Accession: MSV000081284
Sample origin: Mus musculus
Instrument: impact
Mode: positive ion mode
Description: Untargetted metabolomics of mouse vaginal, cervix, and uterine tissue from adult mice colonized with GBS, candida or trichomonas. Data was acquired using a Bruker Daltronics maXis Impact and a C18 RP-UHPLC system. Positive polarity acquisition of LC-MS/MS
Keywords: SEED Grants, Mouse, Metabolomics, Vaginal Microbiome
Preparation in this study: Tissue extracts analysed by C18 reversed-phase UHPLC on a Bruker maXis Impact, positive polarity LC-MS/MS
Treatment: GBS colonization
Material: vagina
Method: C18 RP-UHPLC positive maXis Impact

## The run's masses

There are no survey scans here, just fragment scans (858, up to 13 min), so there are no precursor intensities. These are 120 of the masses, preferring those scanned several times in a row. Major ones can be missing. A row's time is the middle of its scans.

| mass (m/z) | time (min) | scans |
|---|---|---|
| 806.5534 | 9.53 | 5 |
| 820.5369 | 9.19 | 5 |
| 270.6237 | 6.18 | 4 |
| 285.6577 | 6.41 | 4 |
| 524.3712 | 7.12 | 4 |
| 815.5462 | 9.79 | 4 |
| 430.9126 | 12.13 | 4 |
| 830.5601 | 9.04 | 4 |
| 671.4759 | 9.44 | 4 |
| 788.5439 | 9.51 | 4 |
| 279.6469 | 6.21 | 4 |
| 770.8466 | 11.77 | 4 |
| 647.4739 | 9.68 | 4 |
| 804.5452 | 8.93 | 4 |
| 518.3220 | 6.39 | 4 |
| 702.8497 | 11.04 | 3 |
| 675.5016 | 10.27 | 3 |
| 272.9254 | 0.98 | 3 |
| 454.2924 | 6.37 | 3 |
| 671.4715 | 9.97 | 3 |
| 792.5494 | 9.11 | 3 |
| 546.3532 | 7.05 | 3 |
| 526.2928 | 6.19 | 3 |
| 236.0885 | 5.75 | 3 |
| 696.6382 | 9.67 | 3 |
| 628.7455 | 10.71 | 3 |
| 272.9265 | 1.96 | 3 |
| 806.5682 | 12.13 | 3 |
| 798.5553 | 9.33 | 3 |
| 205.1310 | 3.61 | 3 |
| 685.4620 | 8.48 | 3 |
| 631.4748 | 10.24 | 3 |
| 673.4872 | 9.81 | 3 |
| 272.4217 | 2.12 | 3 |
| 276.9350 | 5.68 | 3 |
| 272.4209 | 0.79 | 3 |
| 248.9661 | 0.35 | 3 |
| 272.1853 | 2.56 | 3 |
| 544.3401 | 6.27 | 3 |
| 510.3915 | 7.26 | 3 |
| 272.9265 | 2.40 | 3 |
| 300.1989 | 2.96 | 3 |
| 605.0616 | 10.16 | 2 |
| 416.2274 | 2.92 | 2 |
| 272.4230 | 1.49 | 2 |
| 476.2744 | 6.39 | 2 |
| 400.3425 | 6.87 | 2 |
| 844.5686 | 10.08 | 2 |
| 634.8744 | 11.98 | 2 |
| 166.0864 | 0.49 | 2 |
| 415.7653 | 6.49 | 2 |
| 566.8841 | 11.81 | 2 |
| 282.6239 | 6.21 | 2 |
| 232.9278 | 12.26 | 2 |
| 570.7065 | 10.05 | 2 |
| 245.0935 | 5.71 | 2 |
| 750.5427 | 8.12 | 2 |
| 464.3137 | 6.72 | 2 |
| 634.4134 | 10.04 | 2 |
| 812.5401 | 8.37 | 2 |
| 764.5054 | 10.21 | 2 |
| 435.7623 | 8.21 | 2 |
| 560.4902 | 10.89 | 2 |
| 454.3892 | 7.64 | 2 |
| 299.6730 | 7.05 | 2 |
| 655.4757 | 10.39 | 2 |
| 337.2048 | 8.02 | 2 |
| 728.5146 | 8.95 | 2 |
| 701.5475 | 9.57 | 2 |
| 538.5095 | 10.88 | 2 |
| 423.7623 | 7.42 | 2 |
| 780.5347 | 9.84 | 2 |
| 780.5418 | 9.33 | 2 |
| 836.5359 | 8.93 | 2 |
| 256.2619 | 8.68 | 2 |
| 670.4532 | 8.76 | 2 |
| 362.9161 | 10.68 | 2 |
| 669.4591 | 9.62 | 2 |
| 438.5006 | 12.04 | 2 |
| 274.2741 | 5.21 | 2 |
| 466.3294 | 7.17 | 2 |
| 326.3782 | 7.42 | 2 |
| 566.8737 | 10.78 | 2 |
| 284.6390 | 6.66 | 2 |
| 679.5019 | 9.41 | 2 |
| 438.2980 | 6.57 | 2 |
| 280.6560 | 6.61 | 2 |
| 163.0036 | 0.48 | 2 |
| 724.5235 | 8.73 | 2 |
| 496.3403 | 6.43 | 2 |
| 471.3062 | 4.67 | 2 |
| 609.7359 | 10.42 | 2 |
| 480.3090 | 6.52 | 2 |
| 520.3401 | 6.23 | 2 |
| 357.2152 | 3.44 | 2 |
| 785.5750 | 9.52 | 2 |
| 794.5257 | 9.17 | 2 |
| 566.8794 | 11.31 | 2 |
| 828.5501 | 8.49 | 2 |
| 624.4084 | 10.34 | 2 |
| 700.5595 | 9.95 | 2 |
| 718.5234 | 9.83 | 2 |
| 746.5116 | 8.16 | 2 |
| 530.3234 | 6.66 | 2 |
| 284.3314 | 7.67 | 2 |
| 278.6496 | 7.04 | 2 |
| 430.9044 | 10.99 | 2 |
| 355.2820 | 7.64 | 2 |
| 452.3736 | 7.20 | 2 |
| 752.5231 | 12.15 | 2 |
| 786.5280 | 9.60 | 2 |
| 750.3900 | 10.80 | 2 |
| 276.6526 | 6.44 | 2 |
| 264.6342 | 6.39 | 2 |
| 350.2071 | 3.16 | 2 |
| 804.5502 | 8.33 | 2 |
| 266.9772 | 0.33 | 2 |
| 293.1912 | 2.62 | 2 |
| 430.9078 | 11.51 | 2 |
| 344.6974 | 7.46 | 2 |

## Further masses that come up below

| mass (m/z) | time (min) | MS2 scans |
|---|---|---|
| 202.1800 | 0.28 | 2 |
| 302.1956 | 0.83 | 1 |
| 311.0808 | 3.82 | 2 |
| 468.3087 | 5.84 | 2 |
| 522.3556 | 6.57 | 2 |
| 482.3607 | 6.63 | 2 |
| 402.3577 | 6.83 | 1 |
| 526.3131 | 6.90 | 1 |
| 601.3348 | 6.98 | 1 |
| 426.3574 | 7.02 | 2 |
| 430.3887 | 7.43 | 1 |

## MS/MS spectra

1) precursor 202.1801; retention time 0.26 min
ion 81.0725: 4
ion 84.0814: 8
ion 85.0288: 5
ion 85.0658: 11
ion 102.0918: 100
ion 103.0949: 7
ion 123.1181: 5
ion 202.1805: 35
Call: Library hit: 4-Hydroxy-1-(2-hydroxyethyl)-2,2,6,6-tetramethylpiperidine; C11H23NO2; [M+H]+; CC1(C)CC(O)CC(C)(C)N1CCO. No standard was run, so an isomer is possible.
Annotated peaks:
  84.0814: C5H10N+ tetrahydropyridinium (piperidine type)
  85.0658: C5H9O+
  102.0918: C5H12NO+
  202.1805: precursor

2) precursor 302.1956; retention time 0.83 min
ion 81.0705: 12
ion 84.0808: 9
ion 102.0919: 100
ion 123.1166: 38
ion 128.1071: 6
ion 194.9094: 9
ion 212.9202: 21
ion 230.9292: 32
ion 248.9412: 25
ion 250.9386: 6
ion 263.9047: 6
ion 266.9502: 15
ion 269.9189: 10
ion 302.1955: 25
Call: [M+H]+ of C15H27NO5; best candidate, uncertain: CC1(C)CC(OC(=O)CCC(=O)O)CC(C)(C)N1CCO.
Annotated peaks:
  81.0705: C6H9+
  84.0808: C5H10N+
  102.0919: C5H12NO+
  123.1166: C9H15+
  128.1071: C7H14NO+
  302.1955: precursor
Ranked candidates for C15H27NO5 [M+H]+:
  CC1(C)CC(OC(=O)CCC(=O)O)CC(C)(C)N1CCO, p=0.62
  CCON1C(C)(C)CC(OC(=O)CCC(=O)O)CC1(C)C, p=0.05
  none of these, p=0.33

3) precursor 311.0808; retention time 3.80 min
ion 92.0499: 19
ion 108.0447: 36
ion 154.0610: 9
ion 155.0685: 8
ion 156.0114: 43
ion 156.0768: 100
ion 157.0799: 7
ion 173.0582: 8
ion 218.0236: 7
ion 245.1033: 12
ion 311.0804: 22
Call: Likely Sulfadimethoxine, COc1cc(NS(=O)(=O)c2ccc(N)cc2)nc(OC)n1 (C12H14N4O4S, [M+H]+). Likely class: Benzene and substituted derivatives.
Annotated peaks:
  92.0499: C6H6N+ (*c1ccc(N)cc1)
  108.0447: C6H6NO+
  154.0610: C6H8N3O2+ (*Nc1cc(OC)nc(OC)n1)
  156.0114: C6H6NO2S+ (*S(=O)(=O)c1ccc(N)cc1)
  156.0768: C6H10N3O2+ (*Nc1cc(OC)nc(OC)n1)
  218.0236: C6H8N3O4S+ (*S(=O)(=O)Nc1cc(OC)nc(OC)n1)
  245.1033: C12H13N4O2+ (H2O2S lost)
  311.0804: precursor
Ranked candidates for C12H14N4O4S [M+H]+:
  Sulfadimethoxine, COc1cc(NS(=O)(=O)c2ccc(N)cc2)nc(OC)n1, p=0.79
  sulphamoprine, COc1cc(OC)nc(NS(=O)(=O)c2ccc(N)cc2)n1, p=0.09
  Sulfadoxine, COc1ncnc(NS(=O)(=O)c2ccc(N)cc2)c1OC, p=0.05
  none of these, p=0.07

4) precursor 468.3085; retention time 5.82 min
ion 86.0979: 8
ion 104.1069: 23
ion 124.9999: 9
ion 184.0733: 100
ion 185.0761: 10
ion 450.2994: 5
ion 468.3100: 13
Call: [M+H]+ of LPC 14:0, C22H46NO7P (rule-based lipid annotation).
Annotated peaks:
  104.1069: C5H14NO+
  124.9999: C2H6O4P+
  184.0733: C5H15NO4P+
  450.2994: C22H45NO6P+ (H2O lost)
  468.3100: precursor

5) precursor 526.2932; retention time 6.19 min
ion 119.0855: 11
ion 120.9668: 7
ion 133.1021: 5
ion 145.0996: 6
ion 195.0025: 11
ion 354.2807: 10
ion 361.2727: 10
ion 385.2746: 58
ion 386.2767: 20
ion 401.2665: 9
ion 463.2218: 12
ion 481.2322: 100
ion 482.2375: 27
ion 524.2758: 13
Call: Level 3: LPE 22:6 | C27H44NO7P | [M+H]+. Double-bond position and branching are not determined.
Annotated peaks:
  119.0855: C9H11+
  133.1021: C10H13+
  354.2807: C24H36NO+
  385.2746: C25H37O3+

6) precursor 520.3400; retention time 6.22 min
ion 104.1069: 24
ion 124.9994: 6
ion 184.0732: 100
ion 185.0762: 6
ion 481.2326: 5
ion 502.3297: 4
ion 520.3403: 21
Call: LPC 18:2, C26H50NO7P, [M+H]+; lysophosphatidylcholine by its class-specific fragments.
Annotated peaks:
  104.1069: C5H14NO+
  124.9994: C2H6O4P+
  184.0732: C5H15NO4P+
  502.3297: C26H49NO6P+ (H2O lost)
  520.3403: precursor

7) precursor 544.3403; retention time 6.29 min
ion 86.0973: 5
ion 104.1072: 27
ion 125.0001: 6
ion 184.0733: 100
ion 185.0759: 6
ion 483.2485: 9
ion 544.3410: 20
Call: LPC 20:4, C28H50NO7P, [M+H]+; lysophosphatidylcholine by its class-specific fragments. Double-bond position and branching are not determined.
Annotated peaks:
  86.0973: C5H12N+
  104.1072: C5H14NO+
  125.0001: C2H6O4P+
  184.0733: C5H15NO4P+
  544.3410: precursor

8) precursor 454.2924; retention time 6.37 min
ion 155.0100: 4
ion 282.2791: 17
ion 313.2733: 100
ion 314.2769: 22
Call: Lipid: LPE 16:0 (C21H44NO7P, [M+H]+).
Annotated peaks:
  155.0100: C3H8O5P+
  282.2791: C18H36NO+
  313.2733: C19H37O3+

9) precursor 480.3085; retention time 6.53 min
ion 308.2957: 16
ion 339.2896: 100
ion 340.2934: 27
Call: Level 3: LPE 18:1 | C23H46NO7P | [M+H]+. Double-bond position and branching are not determined.
Annotated peaks:
  308.2957: C20H38NO+
  339.2896: C21H39O3+

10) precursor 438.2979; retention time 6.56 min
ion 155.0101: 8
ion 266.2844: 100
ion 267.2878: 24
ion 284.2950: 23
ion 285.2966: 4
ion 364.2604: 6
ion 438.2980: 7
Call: C21H44NO6P, seen as [M+H]+: LPE O-16:1. (ether lysophosphatidylethanolamine).
Annotated peaks:
  155.0101: C3H8O5P+
  266.2844: C18H36N+
  284.2950: C18H38NO+
  364.2604: C18H39NO4P+ (C3H6O2 lost)
  438.2980: precursor

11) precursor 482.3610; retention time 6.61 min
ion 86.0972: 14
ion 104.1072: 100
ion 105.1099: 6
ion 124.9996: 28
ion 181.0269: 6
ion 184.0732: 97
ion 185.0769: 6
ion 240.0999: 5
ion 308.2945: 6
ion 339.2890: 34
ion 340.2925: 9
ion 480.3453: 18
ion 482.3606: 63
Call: [M+H]+ of C24H52NO6P. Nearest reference: LPC O-16:0; the fit is partial.
Annotated peaks:
  86.0972: C5H12N+
  104.1072: C5H14NO+
  124.9996: C2H6O4P+
  184.0732: C5H15NO4P+
  482.3606: precursor

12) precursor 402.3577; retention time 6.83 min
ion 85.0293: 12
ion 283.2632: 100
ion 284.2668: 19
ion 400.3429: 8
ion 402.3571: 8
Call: [M]+ of C23H48NO4; a weak lead is 2-hexadecanoyloxyethyl-bis(2-hydroxyethyl)-methylazanium, CCCCCCCCCCCCCCCC(=O)OCC[N+](C)(CCO)CCO or something close to it.
Annotated peaks:
  85.0293: C4H5O2+
  283.2632: C18H35O2+
  402.3571: precursor

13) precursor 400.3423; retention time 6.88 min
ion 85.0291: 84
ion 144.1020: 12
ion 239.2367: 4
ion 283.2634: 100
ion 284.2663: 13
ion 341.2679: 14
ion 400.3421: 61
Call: acylcarnitine; CAR 16:0; C23H45NO4; [M+H]+.
Annotated peaks:
  85.0291: C4H5O2+
  144.1020: C7H14NO2+
  239.2367: C16H31O+
  283.2634: C18H35O2+
  341.2679: C20H37O4+ (C3H9N lost)
  400.3421: precursor

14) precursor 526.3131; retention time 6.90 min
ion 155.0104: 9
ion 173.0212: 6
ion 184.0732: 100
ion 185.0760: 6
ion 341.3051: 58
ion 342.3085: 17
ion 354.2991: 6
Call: A weak lead: LPS 18:0, C24H48NO9P, [M+H]+.
Annotated peaks:
  155.0104: C3H8O5P+
  173.0212: C3H10O6P+
  184.0732: C5H15NO4P+
  341.3051: C21H41O3+

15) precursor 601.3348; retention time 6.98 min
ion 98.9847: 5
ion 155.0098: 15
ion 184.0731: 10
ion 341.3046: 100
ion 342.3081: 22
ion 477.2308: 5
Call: Probably LPI 18:0, C27H53O12P, as [M+H]+.
Annotated peaks:
  98.9847: H4O4P+
  155.0098: C3H8O5P+
  341.3046: C21H41O3+

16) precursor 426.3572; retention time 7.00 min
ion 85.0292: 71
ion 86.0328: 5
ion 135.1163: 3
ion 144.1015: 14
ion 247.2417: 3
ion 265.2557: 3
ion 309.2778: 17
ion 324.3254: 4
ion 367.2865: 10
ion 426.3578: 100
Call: Level 3: CAR 18:1 | C25H47NO4 | [M+H]+.
Annotated peaks:
  85.0292: C4H5O2+
  135.1163: C10H15+
  144.1015: C7H14NO2+
  247.2417: C18H31+
  324.3254: C21H42NO+
  426.3578: precursor

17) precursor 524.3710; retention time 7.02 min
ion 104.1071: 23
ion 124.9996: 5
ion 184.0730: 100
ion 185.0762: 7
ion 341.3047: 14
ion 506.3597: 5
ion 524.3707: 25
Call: LPC 18:0, C26H54NO7P, [M+H]+; lysophosphatidylcholine by its class-specific fragments.
Annotated peaks:
  104.1071: C5H14NO+
  124.9996: C2H6O4P+
  184.0730: C5H15NO4P+
  341.3047: C21H41O3+
  506.3597: C26H53NO6P+ (H2O lost)
  524.3707: precursor

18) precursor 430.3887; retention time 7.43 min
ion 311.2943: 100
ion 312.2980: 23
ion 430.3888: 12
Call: [M]+ of C25H52NO4; a weak lead is bis(2-hydroxyethyl)-methyl-(2-octadecanoyloxyethyl)azanium, CCCCCCCCCCCCCCCCCC(=O)OCC[N+](C)(CCO)CCO or something close to it.
Annotated peaks:
  311.2943: C20H39O2+
  430.3888: precursor

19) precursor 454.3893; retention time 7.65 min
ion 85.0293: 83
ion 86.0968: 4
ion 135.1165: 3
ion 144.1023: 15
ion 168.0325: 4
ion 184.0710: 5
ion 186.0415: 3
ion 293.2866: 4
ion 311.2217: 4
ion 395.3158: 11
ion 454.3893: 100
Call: acylcarnitine; CAR 20:1; C27H51NO4; [M+H]+. Double-bond position and branching are not determined.
Annotated peaks:
  85.0293: C4H5O2+
  86.0968: C5H12N+
  135.1165: C10H15+
  144.1023: C7H14NO2+
  311.2217: C18H31O4+
  395.3158: C24H43O4+ (C3H9N lost)
  454.3893: precursor

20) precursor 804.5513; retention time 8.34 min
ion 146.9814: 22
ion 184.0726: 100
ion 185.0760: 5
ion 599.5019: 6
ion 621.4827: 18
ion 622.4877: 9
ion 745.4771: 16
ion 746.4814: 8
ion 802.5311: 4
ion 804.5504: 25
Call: [M+H]+ of PC 38:7, C46H78NO8P.
Annotated peaks:
  184.0726: C5H15NO4P+
  804.5504: precursor

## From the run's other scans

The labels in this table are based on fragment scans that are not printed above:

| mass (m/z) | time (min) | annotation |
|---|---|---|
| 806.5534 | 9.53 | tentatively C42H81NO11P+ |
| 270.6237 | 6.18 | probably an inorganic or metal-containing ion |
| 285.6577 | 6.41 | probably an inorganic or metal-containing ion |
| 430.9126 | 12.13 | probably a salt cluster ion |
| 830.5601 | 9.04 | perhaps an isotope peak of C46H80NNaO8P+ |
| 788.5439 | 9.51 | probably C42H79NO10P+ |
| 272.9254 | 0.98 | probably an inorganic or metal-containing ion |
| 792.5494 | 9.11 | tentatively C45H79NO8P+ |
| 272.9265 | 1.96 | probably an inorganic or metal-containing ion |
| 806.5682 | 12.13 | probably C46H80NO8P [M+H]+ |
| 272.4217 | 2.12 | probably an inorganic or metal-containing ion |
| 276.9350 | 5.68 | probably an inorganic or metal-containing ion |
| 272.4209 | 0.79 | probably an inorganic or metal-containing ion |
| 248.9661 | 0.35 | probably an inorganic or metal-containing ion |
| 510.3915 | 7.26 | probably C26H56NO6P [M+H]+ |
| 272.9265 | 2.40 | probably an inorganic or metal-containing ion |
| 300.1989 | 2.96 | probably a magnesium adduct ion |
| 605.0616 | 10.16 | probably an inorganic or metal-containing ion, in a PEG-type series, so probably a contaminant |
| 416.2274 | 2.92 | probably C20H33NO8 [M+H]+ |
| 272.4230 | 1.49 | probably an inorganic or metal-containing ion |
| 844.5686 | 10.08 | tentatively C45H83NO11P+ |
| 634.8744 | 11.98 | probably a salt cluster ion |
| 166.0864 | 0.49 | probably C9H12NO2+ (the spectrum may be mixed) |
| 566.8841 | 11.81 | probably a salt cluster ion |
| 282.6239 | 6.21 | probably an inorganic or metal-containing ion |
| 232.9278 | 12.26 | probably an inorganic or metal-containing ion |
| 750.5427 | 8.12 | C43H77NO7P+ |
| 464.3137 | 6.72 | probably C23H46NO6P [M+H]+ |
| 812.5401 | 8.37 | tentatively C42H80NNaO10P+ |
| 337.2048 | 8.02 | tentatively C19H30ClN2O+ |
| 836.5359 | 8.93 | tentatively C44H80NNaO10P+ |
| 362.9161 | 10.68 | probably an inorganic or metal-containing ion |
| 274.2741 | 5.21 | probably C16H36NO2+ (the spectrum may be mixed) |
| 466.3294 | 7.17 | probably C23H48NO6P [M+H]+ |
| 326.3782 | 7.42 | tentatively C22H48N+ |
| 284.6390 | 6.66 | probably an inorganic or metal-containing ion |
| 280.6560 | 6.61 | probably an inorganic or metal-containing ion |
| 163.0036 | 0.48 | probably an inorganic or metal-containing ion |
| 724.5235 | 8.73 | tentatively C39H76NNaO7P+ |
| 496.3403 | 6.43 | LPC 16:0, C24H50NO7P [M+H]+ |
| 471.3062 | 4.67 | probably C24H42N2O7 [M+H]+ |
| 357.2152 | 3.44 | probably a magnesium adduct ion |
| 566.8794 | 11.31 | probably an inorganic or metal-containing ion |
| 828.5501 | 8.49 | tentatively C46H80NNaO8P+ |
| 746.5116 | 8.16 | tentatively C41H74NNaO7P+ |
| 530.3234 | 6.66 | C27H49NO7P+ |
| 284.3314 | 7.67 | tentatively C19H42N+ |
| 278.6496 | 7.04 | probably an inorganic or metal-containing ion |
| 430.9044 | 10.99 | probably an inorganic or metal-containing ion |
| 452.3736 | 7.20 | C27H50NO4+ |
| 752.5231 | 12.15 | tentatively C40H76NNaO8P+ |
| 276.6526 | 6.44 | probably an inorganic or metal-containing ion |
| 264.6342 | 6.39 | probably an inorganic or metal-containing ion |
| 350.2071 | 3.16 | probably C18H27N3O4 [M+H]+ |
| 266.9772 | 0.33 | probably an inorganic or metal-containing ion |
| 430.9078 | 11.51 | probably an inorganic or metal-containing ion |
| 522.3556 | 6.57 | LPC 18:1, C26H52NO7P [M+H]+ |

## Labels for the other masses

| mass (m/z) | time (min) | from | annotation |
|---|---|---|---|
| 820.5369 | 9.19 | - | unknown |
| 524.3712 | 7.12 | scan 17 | LPC 18:0, C26H54NO7P [M+H]+ |
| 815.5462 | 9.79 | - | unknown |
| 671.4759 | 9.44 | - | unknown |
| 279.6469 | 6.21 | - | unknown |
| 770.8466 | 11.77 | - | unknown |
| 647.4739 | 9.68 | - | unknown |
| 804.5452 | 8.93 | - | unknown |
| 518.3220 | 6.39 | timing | probably [M+Na]+ of the molecule that gives 496.3403 (LPC 16:0) |
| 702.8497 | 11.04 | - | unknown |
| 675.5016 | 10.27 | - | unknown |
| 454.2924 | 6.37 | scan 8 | LPE 16:0, C21H44NO7P [M+H]+ |
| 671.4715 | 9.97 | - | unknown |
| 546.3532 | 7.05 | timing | probably [M+Na]+ of the molecule that gives 524.3712 (LPC 18:0) |
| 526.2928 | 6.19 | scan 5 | LPE 22:6, C27H44NO7P [M+H]+ |
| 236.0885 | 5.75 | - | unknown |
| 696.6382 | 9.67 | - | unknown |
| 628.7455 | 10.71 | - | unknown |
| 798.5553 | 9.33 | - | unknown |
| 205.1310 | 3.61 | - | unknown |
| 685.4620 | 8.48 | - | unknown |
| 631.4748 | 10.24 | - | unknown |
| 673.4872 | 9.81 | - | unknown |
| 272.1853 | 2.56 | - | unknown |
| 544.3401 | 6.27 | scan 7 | LPC 20:4, C28H50NO7P [M+H]+ |
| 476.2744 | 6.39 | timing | probably [M+Na]+ of the molecule that gives 454.2924 (LPE 16:0) |
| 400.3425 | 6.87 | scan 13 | CAR 16:0, C23H45NO4 [M+H]+ |
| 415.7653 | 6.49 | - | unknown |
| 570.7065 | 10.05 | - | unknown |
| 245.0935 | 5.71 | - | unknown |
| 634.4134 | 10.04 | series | probably an ethoxylated polymer, one of a series 44.026 Da apart in neutral mass |
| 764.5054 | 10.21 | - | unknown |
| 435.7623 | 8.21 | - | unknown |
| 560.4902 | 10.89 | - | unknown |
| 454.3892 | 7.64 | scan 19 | CAR 20:1, C27H51NO4 [M+H]+ |
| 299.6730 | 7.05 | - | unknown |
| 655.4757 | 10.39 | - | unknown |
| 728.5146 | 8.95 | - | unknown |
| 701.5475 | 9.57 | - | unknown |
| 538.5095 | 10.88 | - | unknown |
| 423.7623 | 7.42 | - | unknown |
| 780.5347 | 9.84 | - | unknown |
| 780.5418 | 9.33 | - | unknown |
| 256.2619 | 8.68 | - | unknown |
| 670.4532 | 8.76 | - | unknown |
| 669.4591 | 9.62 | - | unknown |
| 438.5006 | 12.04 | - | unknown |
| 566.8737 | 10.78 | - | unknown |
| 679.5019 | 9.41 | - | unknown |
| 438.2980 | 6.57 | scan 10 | putatively LPE O-16:1, C21H44NO6P [M+H]+ |
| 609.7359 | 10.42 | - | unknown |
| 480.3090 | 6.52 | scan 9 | LPE 18:1, C23H46NO7P [M+H]+ |
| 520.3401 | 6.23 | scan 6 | LPC 18:2, C26H50NO7P [M+H]+ |
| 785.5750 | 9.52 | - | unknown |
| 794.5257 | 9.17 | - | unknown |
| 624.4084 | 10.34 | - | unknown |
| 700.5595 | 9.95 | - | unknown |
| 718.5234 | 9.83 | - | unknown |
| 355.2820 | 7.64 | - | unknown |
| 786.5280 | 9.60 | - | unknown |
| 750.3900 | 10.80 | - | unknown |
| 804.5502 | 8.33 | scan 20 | PC 38:7, C46H78NO8P [M+H]+ |
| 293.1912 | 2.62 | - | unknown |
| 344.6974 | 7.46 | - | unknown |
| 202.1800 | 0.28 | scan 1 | putatively 4-Hydroxy-1-(2-hydroxyethyl)-2,2,6,6-tetramethylpiperidine, C11H23NO2 [M+H]+, usually a lab contaminant |
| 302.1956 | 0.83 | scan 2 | tentatively CC1(C)CC(OC(=O)CCC(=O)O)CC(C)(C)N1CCO, C15H27NO5 [M+H]+, usually a lab contaminant |
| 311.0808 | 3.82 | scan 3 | likely Sulfadimethoxine, C12H14N4O4S [M+H]+, often an added standard |
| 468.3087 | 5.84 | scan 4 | LPC 14:0, C22H46NO7P [M+H]+ |
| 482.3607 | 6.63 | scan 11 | tentatively LPC O-16:0 or an isomer, C24H52NO6P [M+H]+ |
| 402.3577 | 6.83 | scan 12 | tentatively 2-hexadecanoyloxyethyl-bis(2-hydroxyethyl)-methylazanium or an isomer, C23H48NO4 [M]+, usually a lab contaminant |
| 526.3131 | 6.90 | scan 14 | tentatively LPS 18:0, C24H48NO9P [M+H]+ |
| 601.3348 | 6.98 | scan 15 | likely LPI 18:0, C27H53O12P [M+H]+ |
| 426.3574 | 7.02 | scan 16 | CAR 18:1, C25H47NO4 [M+H]+ |
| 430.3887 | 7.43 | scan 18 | tentatively bis(2-hydroxyethyl)-methyl-(2-octadecanoyloxyethyl)azanium or an isomer, C25H52NO4 [M]+, usually a lab contaminant |

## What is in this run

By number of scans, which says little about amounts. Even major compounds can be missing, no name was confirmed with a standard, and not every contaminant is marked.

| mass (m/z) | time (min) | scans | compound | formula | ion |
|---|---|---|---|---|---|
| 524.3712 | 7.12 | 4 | LPC 18:0 | C26H54NO7P | [M+H]+ |
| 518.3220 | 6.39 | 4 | LPC 16:0 | C24H50NO7P | probably [M+Na]+ |
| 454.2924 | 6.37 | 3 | LPE 16:0 | C21H44NO7P | [M+H]+ |
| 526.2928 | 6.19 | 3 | LPE 22:6 | C27H44NO7P | [M+H]+ |
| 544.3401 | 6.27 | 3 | LPC 20:4 | C28H50NO7P | [M+H]+ |
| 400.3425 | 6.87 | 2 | CAR 16:0 | C23H45NO4 | [M+H]+ |
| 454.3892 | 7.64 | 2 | CAR 20:1 | C27H51NO4 | [M+H]+ |
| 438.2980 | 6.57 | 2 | putatively LPE O-16:1 | C21H44NO6P | [M+H]+ |
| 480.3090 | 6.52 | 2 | LPE 18:1 | C23H46NO7P | [M+H]+ |
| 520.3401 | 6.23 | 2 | LPC 18:2 | C26H50NO7P | [M+H]+ |
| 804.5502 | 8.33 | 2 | PC 38:7 | C46H78NO8P | [M+H]+ |
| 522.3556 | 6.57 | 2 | LPC 18:1 | C26H52NO7P | [M+H]+ |
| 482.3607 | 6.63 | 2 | tentatively LPC O-16:0 or an isomer | C24H52NO6P | [M+H]+ |
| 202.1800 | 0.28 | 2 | putatively 4-Hydroxy-1-(2-hydroxyethyl)-2,2,6,6-tetramethylpiperidine, usually a lab contaminant | C11H23NO2 | [M+H]+ |
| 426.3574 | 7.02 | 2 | CAR 18:1 | C25H47NO4 | [M+H]+ |
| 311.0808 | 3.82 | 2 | likely Sulfadimethoxine, often an added standard | C12H14N4O4S | [M+H]+ |
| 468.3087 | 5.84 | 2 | LPC 14:0 | C22H46NO7P | [M+H]+ |
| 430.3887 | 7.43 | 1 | tentatively bis(2-hydroxyethyl)-methyl-(2-octadecanoyloxyethyl)azanium or an isomer, usually a lab contaminant | C25H52NO4 | [M]+ |
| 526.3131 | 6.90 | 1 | tentatively LPS 18:0 | C24H48NO9P | [M+H]+ |
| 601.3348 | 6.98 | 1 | likely LPI 18:0 | C27H53O12P | [M+H]+ |
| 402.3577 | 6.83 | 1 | tentatively 2-hexadecanoyloxyethyl-bis(2-hydroxyethyl)-methylazanium or an isomer, usually a lab contaminant | C23H48NO4 | [M]+ |
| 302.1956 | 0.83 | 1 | tentatively CC1(C)CC(OC(=O)CCC(=O)O)CC(C)(C)N1CCO, usually a lab contaminant | C15H27NO5 | [M+H]+ |